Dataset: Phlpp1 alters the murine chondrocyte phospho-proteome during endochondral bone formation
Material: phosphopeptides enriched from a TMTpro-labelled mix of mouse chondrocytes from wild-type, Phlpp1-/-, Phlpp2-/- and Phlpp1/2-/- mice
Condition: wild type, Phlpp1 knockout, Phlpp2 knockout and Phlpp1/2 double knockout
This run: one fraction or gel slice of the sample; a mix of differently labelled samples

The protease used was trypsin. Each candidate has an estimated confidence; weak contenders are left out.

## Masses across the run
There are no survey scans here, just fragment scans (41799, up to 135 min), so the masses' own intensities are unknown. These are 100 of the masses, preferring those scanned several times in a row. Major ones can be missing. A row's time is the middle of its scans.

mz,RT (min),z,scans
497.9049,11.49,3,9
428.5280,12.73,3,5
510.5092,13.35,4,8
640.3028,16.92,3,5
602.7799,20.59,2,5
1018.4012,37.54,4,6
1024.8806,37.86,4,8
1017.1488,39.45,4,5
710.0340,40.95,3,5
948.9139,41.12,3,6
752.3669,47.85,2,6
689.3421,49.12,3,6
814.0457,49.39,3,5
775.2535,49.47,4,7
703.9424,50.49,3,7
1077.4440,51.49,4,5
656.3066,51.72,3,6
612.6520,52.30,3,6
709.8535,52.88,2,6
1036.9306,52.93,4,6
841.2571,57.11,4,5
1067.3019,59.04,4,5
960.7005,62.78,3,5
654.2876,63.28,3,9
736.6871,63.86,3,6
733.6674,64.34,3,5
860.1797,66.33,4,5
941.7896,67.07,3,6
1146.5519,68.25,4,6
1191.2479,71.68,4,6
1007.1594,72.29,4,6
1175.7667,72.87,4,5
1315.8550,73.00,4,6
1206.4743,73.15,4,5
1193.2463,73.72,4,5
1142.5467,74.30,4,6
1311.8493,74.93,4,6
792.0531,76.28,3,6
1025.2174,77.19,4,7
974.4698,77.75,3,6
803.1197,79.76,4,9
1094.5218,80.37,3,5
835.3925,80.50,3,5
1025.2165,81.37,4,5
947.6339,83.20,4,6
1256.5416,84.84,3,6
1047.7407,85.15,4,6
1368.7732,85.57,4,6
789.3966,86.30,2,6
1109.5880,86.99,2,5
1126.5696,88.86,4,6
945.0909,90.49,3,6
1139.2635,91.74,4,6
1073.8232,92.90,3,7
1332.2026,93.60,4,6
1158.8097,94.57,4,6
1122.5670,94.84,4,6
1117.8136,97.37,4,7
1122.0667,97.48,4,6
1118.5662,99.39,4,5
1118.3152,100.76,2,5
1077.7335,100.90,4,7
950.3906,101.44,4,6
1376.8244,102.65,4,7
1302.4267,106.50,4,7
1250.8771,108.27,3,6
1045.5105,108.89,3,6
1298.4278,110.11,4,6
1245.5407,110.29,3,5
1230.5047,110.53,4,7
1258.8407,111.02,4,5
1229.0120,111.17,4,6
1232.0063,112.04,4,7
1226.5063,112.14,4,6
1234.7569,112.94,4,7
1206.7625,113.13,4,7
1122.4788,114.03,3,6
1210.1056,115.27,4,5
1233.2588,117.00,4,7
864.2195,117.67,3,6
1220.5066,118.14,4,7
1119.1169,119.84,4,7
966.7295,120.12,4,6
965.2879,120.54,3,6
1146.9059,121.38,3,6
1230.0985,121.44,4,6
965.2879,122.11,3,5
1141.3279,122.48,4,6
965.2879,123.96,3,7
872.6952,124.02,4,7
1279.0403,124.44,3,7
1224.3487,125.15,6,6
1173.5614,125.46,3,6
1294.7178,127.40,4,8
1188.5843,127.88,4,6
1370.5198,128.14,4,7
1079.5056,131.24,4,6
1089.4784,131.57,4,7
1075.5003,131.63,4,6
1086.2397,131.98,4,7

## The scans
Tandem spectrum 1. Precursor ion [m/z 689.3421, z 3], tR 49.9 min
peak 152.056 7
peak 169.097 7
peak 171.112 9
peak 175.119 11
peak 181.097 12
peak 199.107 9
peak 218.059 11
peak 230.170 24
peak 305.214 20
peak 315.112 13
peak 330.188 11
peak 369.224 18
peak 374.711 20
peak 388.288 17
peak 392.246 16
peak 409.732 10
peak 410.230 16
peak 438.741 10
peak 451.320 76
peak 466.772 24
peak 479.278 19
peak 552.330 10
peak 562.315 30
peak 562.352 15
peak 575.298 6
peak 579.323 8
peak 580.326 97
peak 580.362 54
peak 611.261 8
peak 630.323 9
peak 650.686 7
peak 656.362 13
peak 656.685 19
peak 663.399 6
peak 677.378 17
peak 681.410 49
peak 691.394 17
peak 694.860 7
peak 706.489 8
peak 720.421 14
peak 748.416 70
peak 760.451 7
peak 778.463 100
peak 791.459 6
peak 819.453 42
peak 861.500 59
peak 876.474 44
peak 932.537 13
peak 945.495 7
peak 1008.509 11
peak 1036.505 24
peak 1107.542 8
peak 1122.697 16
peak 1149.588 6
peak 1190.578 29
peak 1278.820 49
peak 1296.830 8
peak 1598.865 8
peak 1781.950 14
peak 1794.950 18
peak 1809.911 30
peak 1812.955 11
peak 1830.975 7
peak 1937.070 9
Proposed sequence: [+304.2071]-SSTPAAGC[+57.0215]AT[+79.9663]PTEK[+304.2071] (99%)
From: Glucocorticoid receptor (Nr3c1, P06537)
What each peak is: y1+ 451.320 | y2+ 580.362 | y3+ 681.410 | y4+ 778.463 | b1+ 392.246 | b2+ 479.278 | b3+ 580.326 | b4+ 677.378 | b5+ 748.416 | b6+ 819.453 | b7+ 876.474 | b8+ 1036.505 | b9+ 1107.542 | y2-H2O+ 562.352 | y3-H2O+ 663.399 | y4-H2O+ 760.451 | y5-H3PO4+ 861.500 | y6-H3PO4+ 932.537 | y6-H3PO4++ 466.772 | y8-H3PO4+ 1149.588 | y8-H3PO4++ 575.298 | y11-H3PO4++ 694.860 | b3-H2O+ 562.315 | b10-H3PO4+ 1190.578 | a3+ 552.330 | a5+ 720.421 | a6+ 791.459 | a8+ 1008.509 | precursor-H3PO4+++ 656.685 | int PA 169.097 | int TP-CO 171.112 | int TP-H2O 181.097 | int TP 199.107 | int GC[+57.0215] 218.059 | tag ion 305.214

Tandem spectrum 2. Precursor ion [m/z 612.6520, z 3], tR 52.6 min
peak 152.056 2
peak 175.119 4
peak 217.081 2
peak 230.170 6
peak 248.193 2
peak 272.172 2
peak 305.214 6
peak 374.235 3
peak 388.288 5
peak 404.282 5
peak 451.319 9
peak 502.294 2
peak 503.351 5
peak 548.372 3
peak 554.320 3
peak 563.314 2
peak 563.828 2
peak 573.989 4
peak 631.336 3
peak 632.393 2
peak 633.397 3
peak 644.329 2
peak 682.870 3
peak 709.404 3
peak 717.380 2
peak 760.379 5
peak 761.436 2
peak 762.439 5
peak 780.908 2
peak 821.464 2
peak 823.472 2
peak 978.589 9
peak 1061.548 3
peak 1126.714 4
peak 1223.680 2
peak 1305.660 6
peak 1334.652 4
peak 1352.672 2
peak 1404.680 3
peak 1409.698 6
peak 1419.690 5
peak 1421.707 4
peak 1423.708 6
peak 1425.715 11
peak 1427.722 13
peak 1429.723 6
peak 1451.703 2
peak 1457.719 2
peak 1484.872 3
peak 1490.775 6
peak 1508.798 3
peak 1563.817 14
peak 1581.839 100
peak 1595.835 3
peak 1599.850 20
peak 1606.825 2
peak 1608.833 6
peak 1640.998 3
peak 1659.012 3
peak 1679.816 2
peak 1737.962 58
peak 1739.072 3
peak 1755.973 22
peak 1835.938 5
Proposed sequence: [+304.2071]-S[+79.9663]QEELREEK[+304.2071] (90%)
From: Afadin (Afdn, Q9QZQ1)
What each peak is: y1+ 451.319 | y3+ 709.404 | y5+ 978.589 | y6++ 554.320 | y8++ 682.870 | b2-H3PO4+ 502.294 | b3-H3PO4+ 631.336 | b4-H3PO4+ 760.379 | b8-H3PO4++ 644.329 | precursor+ 1835.938 | tag ion 305.214

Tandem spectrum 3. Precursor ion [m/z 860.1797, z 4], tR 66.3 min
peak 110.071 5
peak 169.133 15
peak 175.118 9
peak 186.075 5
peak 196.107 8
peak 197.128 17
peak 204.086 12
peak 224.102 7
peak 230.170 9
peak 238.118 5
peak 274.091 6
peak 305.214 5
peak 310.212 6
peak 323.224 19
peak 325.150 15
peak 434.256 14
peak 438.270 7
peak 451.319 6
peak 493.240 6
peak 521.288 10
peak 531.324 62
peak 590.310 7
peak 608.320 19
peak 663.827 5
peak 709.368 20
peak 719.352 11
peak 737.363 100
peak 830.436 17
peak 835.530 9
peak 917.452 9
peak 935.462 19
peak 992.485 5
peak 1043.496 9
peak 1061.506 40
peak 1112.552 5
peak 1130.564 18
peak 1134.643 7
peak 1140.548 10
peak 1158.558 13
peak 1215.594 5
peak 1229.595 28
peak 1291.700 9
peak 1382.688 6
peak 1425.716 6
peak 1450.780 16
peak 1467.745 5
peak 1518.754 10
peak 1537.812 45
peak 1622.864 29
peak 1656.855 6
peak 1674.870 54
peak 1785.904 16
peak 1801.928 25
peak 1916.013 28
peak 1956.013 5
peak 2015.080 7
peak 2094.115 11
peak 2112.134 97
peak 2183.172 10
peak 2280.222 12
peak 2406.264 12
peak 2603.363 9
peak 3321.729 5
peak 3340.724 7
Proposed sequence: LDPAQSASRENLLEEQGSIALRQGQIDNQTR (60%)
From: Spectrin alpha chain, non-erythrocytic 1 (Sptan1, P16546), if the peptide is right
What each peak is: y1+ 175.118 | y10++ 608.320 | y15+ 1656.855 | y12-NH3+ 1382.688

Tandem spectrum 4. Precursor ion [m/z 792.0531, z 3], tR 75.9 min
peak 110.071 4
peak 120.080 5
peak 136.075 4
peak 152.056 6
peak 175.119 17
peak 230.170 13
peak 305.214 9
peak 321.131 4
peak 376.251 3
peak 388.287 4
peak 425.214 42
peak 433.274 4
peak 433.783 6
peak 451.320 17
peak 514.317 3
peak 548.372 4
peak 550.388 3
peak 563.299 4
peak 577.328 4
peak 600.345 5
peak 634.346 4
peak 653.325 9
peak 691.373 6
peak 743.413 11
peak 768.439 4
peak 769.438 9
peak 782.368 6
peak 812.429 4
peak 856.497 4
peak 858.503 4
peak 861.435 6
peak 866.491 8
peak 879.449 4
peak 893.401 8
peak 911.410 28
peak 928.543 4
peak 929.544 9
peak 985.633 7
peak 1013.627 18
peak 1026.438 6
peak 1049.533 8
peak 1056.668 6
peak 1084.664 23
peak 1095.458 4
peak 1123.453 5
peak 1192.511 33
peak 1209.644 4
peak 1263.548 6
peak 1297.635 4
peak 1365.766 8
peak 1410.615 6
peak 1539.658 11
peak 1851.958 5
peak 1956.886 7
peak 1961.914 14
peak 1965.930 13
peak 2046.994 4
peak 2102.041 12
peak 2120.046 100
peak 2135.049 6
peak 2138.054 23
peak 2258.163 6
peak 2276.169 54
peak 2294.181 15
Proposed sequence: [+304.2071]-K[+304.2071]EFAPS[+79.9663]DEELDSYR (99%)
From: Sperm-associated antigen 7 (Spag7, Q7TNE3)
What each peak is: y1+ 175.119 | y3+ 425.214 | y5+ 653.325 | y6+ 782.368 | y7+ 911.410 | y8+ 1026.438 | b2++ 433.783 | b3+ 1013.627 | b4+ 1084.664 | y7-H2O+ 893.401 | y9-H3PO4+ 1095.458 | y10-H3PO4+ 1192.511 | y11-H3PO4+ 1263.548 | y12-H3PO4+ 1410.615 | y13-H3PO4+ 1539.658 | b7-H3PO4+ 1365.766 | b9-H3PO4++ 812.429 | b11-H3PO4+ 1851.958 | b13-H3PO4+ 2102.041 | a3+ 985.633 | a4+ 1056.668 | imm F 120.080 | imm Y 136.075 | tag ion 305.214

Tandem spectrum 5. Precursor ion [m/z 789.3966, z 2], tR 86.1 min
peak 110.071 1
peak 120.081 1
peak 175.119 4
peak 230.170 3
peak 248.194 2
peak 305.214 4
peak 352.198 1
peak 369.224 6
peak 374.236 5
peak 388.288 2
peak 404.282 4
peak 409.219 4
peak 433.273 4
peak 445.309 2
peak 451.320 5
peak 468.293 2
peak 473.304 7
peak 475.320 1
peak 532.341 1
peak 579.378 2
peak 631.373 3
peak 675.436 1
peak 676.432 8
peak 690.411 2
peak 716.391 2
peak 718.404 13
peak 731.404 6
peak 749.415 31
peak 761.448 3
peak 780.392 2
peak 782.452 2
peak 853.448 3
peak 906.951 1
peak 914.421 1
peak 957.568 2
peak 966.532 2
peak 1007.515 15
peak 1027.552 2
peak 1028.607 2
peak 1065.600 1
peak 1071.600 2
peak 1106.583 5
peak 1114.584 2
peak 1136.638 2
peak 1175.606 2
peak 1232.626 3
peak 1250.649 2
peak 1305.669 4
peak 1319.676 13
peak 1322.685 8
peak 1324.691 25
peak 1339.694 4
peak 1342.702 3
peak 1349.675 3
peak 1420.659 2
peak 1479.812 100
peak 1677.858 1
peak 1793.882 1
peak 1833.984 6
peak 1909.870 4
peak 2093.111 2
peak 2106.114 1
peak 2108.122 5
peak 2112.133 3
Proposed sequence: [+304.2071]-S[+79.9663]VPGTTLESFR (90%)
From: Rho guanine nucleotide exchange factor 28 (Arhgef28, P97433)
What each peak is: y1+ 175.119 | y3+ 409.219 | y7+ 853.448 | y9+ 1007.515 | y10+ 1106.583 | b2-H3PO4+ 473.304 | b8-H3PO4+ 1071.600 | precursor-H2O++ 780.392 | imm F 120.081 | tag ion 305.214

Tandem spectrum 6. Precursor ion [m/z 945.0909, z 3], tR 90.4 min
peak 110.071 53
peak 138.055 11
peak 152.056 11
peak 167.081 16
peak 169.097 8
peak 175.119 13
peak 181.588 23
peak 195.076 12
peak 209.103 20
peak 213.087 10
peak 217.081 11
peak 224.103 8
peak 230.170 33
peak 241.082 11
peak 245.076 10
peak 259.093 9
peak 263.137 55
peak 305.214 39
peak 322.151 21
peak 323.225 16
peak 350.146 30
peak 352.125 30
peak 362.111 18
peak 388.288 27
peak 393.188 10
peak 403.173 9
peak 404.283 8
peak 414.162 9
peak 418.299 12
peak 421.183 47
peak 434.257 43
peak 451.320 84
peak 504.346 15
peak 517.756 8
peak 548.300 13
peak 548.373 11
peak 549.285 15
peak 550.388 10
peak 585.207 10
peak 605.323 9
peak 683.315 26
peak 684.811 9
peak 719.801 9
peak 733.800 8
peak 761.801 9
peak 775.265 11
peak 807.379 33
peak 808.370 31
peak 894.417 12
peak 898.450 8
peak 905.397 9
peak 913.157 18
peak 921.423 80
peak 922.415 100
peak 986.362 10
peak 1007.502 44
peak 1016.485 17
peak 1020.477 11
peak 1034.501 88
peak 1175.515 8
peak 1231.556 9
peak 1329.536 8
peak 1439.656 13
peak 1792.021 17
Proposed sequence: [+304.2071]-ENGSDNLPPSPGSGDQT[+79.9663]LPDHAPF (45%); alternatively [+304.2071]-ENGSDNLPPS[+79.9663]PGSGDQTLPDHAPF (30%); alternatively [+304.2071]-ENGSDNLPPSPGS[+79.9663]GDQTLPDHAPF (15%)
These differ only in where the modification sits.
From: Tumor protein D54 (Tpd52l2, Q9CYZ2)
What each peak is, taking the likeliest candidate: y2+ 263.137 | y6+ 683.315 | b1+ 434.257 | b2+ 548.300 | b3+ 605.323 | b5+ 807.379 | b6+ 921.423 | b7+ 1034.501 | y9-H3PO4+ 1007.502 | int PDH 350.146 | int PGSGD 414.162 | int PDHA 421.183 | imm H 110.071 | tag ion 305.214

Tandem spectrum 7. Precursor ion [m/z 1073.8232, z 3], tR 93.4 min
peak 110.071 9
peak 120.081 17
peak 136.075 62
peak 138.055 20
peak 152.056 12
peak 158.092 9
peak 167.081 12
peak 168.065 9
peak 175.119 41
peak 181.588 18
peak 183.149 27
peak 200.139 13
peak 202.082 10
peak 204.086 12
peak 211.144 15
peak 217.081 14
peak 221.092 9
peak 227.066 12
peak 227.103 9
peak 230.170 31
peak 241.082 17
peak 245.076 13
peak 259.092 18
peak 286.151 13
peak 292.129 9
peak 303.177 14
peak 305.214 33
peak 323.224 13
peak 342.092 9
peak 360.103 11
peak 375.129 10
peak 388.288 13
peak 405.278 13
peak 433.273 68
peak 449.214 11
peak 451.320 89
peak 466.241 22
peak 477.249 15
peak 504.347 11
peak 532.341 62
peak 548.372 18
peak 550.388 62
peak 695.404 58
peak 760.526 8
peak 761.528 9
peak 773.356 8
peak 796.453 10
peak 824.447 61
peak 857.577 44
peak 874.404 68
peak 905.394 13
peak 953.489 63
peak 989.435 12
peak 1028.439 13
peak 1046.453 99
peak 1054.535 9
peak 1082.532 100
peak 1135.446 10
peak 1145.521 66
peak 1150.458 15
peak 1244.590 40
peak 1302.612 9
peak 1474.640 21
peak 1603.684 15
Proposed sequence: [+304.2071]-QVYEEEYGSNLEDDVVGDTSGYYQR (99%)
From: Annexin A5 (Anxa5, P48036)
What each peak is: y1+ 175.119 | y2+ 303.177 | y3+ 466.241 | y6+ 773.356 | y7+ 874.404 | y8+ 989.435 | y9+ 1046.453 | y10+ 1145.521 | y11+ 1244.590 | y13+ 1474.640 | y14+ 1603.684 | b1+ 433.273 | b2+ 532.341 | b3+ 695.404 | b4+ 824.447 | b5+ 953.489 | b6+ 1082.532 | b8+ 1302.612 | y1-NH3+ 158.092 | y2-NH3+ 286.151 | y3-NH3+ 449.214 | y9-H2O+ 1028.439 | a1+ 405.278 | a2+ 504.347 | a4+ 796.453 | a6+ 1054.535 | int SN 202.082 | int DT 217.081 | int YG 221.092 | int ED-H2O 227.066 | int EE-H2O 241.082 | int ED 245.076 | int EE 259.092 | int YQ 292.129 | int EDD-H2O 342.092 | int EDD 360.103 | imm Y 136.075 | tag ion 305.214

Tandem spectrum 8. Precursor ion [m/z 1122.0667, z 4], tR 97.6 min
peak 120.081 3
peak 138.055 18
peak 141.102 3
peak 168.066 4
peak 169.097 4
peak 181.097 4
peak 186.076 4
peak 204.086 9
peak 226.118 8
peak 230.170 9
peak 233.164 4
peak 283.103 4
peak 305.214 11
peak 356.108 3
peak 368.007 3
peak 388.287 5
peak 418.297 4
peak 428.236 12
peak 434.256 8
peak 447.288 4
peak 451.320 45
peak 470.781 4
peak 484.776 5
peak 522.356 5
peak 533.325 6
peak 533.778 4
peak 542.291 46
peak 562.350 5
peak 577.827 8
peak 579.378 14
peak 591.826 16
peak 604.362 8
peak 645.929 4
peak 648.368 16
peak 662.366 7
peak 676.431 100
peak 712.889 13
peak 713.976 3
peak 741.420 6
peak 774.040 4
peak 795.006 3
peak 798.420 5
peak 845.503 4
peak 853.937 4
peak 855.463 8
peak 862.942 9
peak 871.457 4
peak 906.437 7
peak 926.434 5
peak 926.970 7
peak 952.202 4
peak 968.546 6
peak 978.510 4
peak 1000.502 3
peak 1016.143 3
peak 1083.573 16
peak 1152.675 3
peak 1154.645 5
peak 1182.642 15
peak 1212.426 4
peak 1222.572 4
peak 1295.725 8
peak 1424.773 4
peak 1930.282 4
Proposed sequence: [+304.2071]-LGEHNIDVLEGNEQFINAAK[+304.2071]IITHPNFNGNTLDND (90%)
From: Trypsin (P00761, Sus scrofa), a common contaminant
What each peak is: b1+ 418.297 | b3+ 604.362 | b4+ 741.420 | b5+ 855.463 | b5++ 428.236 | b6+ 968.546 | b6++ 484.776 | b7+ 1083.573 | b7++ 542.291 | b8+ 1182.642 | b8++ 591.826 | b9+ 1295.725 | b9++ 648.368 | b10+ 1424.773 | b10++ 712.889 | b12++ 798.420 | b13++ 862.942 | b14++ 926.970 | b15++ 1000.502 | b7-NH3++ 533.778 | b13-H2O++ 853.937 | a8+ 1154.645 | imm F 120.081 | tag ion 305.214

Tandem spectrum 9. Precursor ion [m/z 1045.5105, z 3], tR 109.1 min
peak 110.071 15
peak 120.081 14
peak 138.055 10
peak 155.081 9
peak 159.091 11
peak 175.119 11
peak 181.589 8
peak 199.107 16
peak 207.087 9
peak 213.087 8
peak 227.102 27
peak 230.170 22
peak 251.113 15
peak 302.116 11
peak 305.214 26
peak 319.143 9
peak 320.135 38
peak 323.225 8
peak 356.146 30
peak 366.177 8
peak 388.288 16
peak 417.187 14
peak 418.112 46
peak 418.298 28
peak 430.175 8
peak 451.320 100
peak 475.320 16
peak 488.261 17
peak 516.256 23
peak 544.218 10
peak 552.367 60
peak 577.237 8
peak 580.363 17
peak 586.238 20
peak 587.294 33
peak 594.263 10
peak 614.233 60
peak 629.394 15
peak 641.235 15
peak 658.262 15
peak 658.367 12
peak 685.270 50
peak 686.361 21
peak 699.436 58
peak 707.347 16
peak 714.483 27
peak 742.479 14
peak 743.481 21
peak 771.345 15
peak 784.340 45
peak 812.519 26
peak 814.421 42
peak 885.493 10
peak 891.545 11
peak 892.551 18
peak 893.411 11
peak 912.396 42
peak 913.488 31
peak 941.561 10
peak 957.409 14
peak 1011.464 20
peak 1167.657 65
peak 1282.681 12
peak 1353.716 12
Proposed sequence: [+42.0106]-AHS[+79.9663]PVAVQVPGM[+15.9949]QNNIADPEELFTK[+304.2071] (99%)
From: Serine/threonine-protein kinase 26 (Stk26, Q99JT2)
What each peak is: y1+ 451.320 | y2+ 552.367 | y3+ 699.436 | y4+ 812.519 | y5+ 941.561 | y7+ 1167.657 | y8+ 1282.681 | y9+ 1353.716 | b2+ 251.113 | b3+ 418.112 | b5+ 614.233 | b6+ 685.270 | b7+ 784.340 | b8+ 912.396 | b9+ 1011.464 | b3-H3PO4+ 320.135 | b4-H3PO4+ 417.187 | b5-H3PO4+ 516.256 | b6-H3PO4+ 587.294 | b7-H3PO4+ 686.361 | b8-H3PO4+ 814.421 | b9-H3PO4+ 913.488 | a5+ 586.238 | int PG 155.081 | int PE-CO 199.107 | int DP 213.087 | int PE 227.102 | int PGM[+15.9949] 302.116 | int PEE 356.146 | int PGM[+15.9949]Q 430.175 | int PGM[+15.9949]QN 544.218 | int PGM[+15.9949]QNN 658.262 | imm H 110.071 | imm F 120.081 | tag ion 305.214

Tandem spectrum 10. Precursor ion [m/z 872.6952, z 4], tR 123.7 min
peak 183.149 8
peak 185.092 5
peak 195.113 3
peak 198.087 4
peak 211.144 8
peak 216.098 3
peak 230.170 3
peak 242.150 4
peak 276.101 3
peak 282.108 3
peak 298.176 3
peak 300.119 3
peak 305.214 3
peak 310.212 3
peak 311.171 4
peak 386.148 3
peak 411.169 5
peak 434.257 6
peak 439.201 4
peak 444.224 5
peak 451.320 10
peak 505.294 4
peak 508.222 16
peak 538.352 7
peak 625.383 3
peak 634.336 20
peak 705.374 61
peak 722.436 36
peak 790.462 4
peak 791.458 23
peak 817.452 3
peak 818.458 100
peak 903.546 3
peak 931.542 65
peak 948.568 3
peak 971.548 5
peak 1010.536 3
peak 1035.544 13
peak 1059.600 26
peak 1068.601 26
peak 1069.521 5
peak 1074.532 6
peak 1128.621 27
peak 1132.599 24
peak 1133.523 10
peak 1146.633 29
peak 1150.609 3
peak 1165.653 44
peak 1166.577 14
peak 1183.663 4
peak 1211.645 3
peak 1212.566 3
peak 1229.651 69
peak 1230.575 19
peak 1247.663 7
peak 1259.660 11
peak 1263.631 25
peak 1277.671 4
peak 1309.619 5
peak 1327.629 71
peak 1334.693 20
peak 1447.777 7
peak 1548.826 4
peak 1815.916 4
Proposed sequence: [+304.2071]-EAEALLQSMGLTTDSPIVPPPM[+15.9949]S[+79.9663]PSSK[+304.2071] (99%)
From: Cytoplasmic dynein 1 intermediate chain 2 (Dync1i2, O88487)
What each peak is: y1+ 451.320 | y2+ 538.352 | y3+ 625.383 | y4+ 722.436 | y7+ 1133.523 | y8+ 1230.575 | y9+ 1327.629 | b1+ 434.257 | b2+ 505.294 | b3+ 634.336 | b4+ 705.374 | b5+ 818.458 | b6+ 931.542 | b7+ 1059.600 | b8+ 1146.633 | b9+ 1277.671 | b10+ 1334.693 | b11+ 1447.777 | b12+ 1548.826 | y5-H3PO4+ 791.458 | y7-H3PO4+ 1035.544 | y7-CH4SO+ 1069.521 | y8-H3PO4+ 1132.599 | y8-CH4SO+ 1166.577 | y8-H2O+ 1212.566 | y9-H3PO4+ 1229.651 | y9-CH4SO+ 1263.631 | y9-H2O+ 1309.619 | b8-H2O+ 1128.621 | b9-H2O+ 1259.660 | a5+ 790.462 | a6+ 903.546 | int PI-CO 183.149 | int SP 185.092 | int PP 195.113 | int QS-H2O 198.087 | int PI 211.144 | int QS 216.098 | int LQ 242.150 | int SMG 276.101 | int DSP-H2O 282.108 | int SPI 298.176 | int DSP 300.119 | int PIV 310.212 | int PPPM[+15.9949] 439.201 | tag ion 305.214

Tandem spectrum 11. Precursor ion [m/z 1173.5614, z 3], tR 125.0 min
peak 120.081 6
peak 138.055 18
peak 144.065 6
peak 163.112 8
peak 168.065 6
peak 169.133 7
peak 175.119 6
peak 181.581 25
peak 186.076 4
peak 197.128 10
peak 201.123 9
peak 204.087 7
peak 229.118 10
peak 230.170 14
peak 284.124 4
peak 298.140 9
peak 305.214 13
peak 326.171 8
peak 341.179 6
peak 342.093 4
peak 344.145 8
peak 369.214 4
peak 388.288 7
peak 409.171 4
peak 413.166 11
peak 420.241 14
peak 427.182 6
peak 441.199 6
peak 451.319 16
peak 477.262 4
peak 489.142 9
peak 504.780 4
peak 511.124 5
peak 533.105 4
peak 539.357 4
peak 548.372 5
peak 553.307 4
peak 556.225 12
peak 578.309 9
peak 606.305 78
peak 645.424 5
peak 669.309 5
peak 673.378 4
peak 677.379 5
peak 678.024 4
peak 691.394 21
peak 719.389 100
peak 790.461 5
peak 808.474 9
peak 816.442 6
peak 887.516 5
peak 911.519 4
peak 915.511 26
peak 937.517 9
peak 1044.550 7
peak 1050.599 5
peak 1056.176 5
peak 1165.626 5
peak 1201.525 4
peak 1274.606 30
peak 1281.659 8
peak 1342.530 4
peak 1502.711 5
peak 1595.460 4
Proposed sequence: [+304.2071]-DGELPVEDDIDLS[+79.9663]DVELDDLEK[+304.2071]DEL (99%)
From: Protein disulfide-isomerase A6 (Pdia6, Q922R8)
What each peak is: y4+ 808.474 | y5+ 937.517 | y6+ 1050.599 | y7+ 1165.626 | b1+ 420.241 | b2+ 477.262 | b3+ 606.305 | b4+ 719.389 | b5+ 816.442 | b6+ 915.511 | b7+ 1044.550 | b9+ 1274.606 | b11+ 1502.711 | y4-H2O+ 790.461 | a3+ 578.309 | a4+ 691.394 | a6+ 887.516 | int PV-CO 169.133 | int PV 197.128 | int VE-CO 201.123 | int VE 229.118 | int PVE 326.171 | int VED 344.145 | int PVED 441.199 | int PVEDD 556.225 | int PVEDDI 669.309 | int EK[+304.2071]D 677.379 | tag ion 305.214

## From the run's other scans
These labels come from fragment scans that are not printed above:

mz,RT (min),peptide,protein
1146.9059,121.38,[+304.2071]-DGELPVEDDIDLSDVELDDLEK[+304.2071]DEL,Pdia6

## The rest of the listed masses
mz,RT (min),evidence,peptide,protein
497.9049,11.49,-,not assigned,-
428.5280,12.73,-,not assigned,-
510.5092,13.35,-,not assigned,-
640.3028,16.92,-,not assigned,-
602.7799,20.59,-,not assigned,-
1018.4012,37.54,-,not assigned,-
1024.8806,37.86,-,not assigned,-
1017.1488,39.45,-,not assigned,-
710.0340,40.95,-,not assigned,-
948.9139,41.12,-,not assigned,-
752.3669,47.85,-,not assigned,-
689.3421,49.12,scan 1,[+304.2071]-SSTPAAGC[+57.0215]AT[+79.9663]PTEK[+304.2071],Nr3c1
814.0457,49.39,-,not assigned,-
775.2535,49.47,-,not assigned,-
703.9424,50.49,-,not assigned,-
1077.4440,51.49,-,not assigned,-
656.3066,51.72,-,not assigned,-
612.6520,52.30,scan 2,[+304.2071]-S[+79.9663]QEELREEK[+304.2071],Afdn
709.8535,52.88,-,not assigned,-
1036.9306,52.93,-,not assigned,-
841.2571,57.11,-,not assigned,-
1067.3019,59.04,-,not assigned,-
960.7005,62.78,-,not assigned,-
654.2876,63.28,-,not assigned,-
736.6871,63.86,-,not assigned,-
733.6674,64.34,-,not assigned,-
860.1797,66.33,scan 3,LDPAQSASRENLLEEQGSIALRQGQIDNQTR (uncertain),"Sptan1, if the peptide is right"
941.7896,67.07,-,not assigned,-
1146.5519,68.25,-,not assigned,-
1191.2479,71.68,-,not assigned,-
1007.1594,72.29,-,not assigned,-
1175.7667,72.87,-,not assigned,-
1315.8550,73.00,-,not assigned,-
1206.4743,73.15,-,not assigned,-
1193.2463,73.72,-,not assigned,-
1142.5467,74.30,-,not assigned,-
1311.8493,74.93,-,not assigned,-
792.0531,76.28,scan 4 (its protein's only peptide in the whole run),[+304.2071]-K[+304.2071]EFAPS[+79.9663]DEELDSYR,Spag7 (rests on one peptide)
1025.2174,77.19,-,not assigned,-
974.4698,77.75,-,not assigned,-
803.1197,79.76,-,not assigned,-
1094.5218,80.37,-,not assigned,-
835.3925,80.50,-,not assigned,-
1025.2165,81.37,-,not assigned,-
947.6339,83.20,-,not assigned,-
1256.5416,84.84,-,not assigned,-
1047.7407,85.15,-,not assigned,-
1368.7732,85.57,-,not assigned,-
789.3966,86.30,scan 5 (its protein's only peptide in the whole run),[+304.2071]-S[+79.9663]VPGTTLESFR,Arhgef28 (rests on one peptide)
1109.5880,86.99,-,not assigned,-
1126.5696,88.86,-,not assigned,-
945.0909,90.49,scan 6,[+304.2071]-ENGSDNLPPSPGSGDQT[+79.9663]LPDHAPF (site uncertain),Tpd52l2
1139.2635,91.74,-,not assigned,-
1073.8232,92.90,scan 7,[+304.2071]-QVYEEEYGSNLEDDVVGDTSGYYQR,Anxa5
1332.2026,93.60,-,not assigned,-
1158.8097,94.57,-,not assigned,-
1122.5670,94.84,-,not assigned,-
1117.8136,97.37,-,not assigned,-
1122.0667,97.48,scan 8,[+304.2071]-LGEHNIDVLEGNEQFINAAK[+304.2071]IITHPNFNGNTLDND,"Trypsin (P00761) of Sus scrofa, a contaminant"
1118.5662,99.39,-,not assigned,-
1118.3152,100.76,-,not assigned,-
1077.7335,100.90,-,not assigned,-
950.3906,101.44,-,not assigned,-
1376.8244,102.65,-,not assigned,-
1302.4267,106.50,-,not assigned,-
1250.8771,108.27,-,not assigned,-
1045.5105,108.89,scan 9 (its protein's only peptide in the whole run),[+42.0106]-AHS[+79.9663]PVAVQVPGM[+15.9949]QNNIADPEELFTK[+304.2071],Stk26 (rests on one peptide)
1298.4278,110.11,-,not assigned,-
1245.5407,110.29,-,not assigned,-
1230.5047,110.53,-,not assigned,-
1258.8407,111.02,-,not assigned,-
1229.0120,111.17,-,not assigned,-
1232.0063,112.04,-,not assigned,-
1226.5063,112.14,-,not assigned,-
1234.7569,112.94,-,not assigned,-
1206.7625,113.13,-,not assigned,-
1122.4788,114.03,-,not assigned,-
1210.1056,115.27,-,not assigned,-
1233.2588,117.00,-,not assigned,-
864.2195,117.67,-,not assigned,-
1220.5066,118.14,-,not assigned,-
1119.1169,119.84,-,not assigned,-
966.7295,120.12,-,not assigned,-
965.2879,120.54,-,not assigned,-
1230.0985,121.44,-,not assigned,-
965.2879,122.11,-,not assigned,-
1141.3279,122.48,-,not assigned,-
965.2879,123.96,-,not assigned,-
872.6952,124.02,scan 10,[+304.2071]-EAEALLQSMGLTTDSPIVPPPM[+15.9949]S[+79.9663]PSSK[+304.2071],Dync1i2
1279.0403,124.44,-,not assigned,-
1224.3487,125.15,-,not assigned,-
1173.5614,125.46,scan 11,[+304.2071]-DGELPVEDDIDLS[+79.9663]DVELDDLEK[+304.2071]DEL,Pdia6
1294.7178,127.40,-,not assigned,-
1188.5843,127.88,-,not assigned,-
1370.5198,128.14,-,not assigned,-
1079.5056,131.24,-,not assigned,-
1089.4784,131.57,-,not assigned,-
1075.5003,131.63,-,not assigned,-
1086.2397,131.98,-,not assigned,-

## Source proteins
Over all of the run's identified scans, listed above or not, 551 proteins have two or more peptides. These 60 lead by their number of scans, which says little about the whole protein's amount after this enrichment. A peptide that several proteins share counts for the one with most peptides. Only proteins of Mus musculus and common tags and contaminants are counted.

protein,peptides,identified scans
"Serine/arginine repetitive matrix protein 2 (Srrm2, Q8BTI8)",41,223
"Serine/arginine repetitive matrix protein 1 (Srrm1, Q52KI8)",26,101
"AHNAK nucleoprotein (Ahnak, E9Q616)",26,79
"Heat shock protein HSP 90-beta (Hsp90ab1, P11499)",10,71
"Prelamin-A/C (Lmna, P48678)",11,59
"Actin, cytoplasmic 2 (Actg1, P63260) (or a close relative)",5,57
"182 kDa tankyrase-1-binding protein (Tnks1bp1, P58871)",12,56
"Thyroid hormone receptor-associated protein 3 (Thrap3, Q569Z6)",8,55
"Apoptotic chromatin condensation inducer in the nucleus (Acin1, Q9JIX8)",8,46
"Vimentin (Vim, P20152)",14,43
"YTH domain-containing protein 1 (Ythdc1, E9Q5K9)",3,43
"RNA-binding protein 14 (Rbm14, Q8C2Q3)",2,42
"Non-histone chromosomal protein HMG-14 (Hmgn1, P18608)",3,40
"Eukaryotic translation initiation factor 3 subunit C (Eif3c, Q8R1B4)",2,40
"Unconventional myosin-IXb (Myo9b, Q9QY06)",8,39
"Nascent polypeptide-associated complex subunit alpha (Naca, Q60817)",2,39
"Pleckstrin homology-like domain family B member 1 (Phldb1, Q6PDH0)",7,37
"Myosin-9 (Myh9, Q8VDD5)",3,35
"Ataxin-2-like protein (Atxn2l, Q7TQH0)",5,34
"Heterogeneous nuclear ribonucleoproteins C1/C2 (Hnrnpc, Q9Z204)",5,34
"Treacle protein (Tcof1, O08784)",6,33
"Sorbin and SH3 domain-containing protein 2 (Sorbs2, Q3UTJ2)",5,33
"Large ribosomal subunit protein P2 (Rplp2, P99027)",3,33
"Heterogeneous nuclear ribonucleoprotein D0 (Hnrnpd, Q60668)",2,32
"Septin-2 (Septin2, P42208)",2,31
"Nuclear ubiquitous casein and cyclin-dependent kinase substrate 1 (Nucks1, Q80XU3)",5,30
"Histone H4 (H4c1, P62806)",6,29
"Protein IWS1 homolog (Iws1, Q8C1D8)",4,29
"La-related protein 1 (Larp1, Q6ZQ58)",7,28
"Sister chromatid cohesion protein PDS5 homolog B (Pds5b, Q4VA53)",6,28
"DNA (cytosine-5)-methyltransferase 1 (Dnmt1, P13864)",4,28
"Leucine-rich repeat flightless-interacting protein 1 (Lrrfip1, Q3UZ39)",3,28
"Band 4.1-like protein 1 (Epb41l1, Q9Z2H5)",7,27
"Microtubule-associated protein 1B (Map1b, P14873)",6,27
"Nucleolar protein 56 (Nop56, Q9D6Z1)",4,27
"tRNA methyltransferase 10 homolog A (Trmt10a, A0A0R4J205)",2,27
"Scaffold attachment factor B1 (Safb, D3YXK2) (or a close relative)",2,26
"RNA binding motif protein, X-linked-like-1 (Rbmxl1, Q91VM5)",11,25
"Serine/threonine-protein kinase PRP4 homolog (Prp4k, Q61136)",7,24
"Protein PRRC2C (Prrc2c, Q3TLH4)",6,24
"Synaptopodin (Synpo, Q8CC35)",6,24
"Lamina-associated polypeptide 2, isoforms alpha/zeta (Tmpo, Q61033)",6,24
"Histone H1.4 (H1-4, P43274)",5,24
"Ephrin type-A receptor 2 (Epha2, Q03145)",5,24
"E3 ubiquitin-protein ligase TRIM47 (Trim47, Q8C0E3)",3,24
"Probable ATP-dependent RNA helicase DDX10 (Ddx10, Q80Y44)",2,24
"Alpha-enolase (Eno1, P17182)",6,23
"Annexin A5 (Anxa5, P48036)",5,23
"Bystin (Bysl, O54825)",2,23
"Ribosome-binding protein 1 (Rrbp1, Q99PL5)",6,22
"ATP-binding cassette sub-family F member 1 (Abcf1, Q6P542)",5,22
"Rab11 family-interacting protein 5 (Rab11fip5, Q6ZQ33)",4,22
"Serine/arginine-rich splicing factor 6 (Srsf6, Q3TWW8)",3,22
"EH domain-containing protein 2 (Ehd2, Q8BH64)",2,22
"Tensin-3 (Tns3, Q5SSZ5)",2,22
"LIM domain only 7 (Lmo7, A0AAQ4VMV9)",5,21
"Nipped-B-like protein (Nipbl, Q6KCD5)",4,21
"Chromosome alignment-maintaining phosphoprotein 1 (Champ1, Q8K327)",4,21
"Protein disulfide-isomerase A6 (Pdia6, Q922R8)",3,21
"Death-associated protein 1 (Dap, Q91XC8)",3,21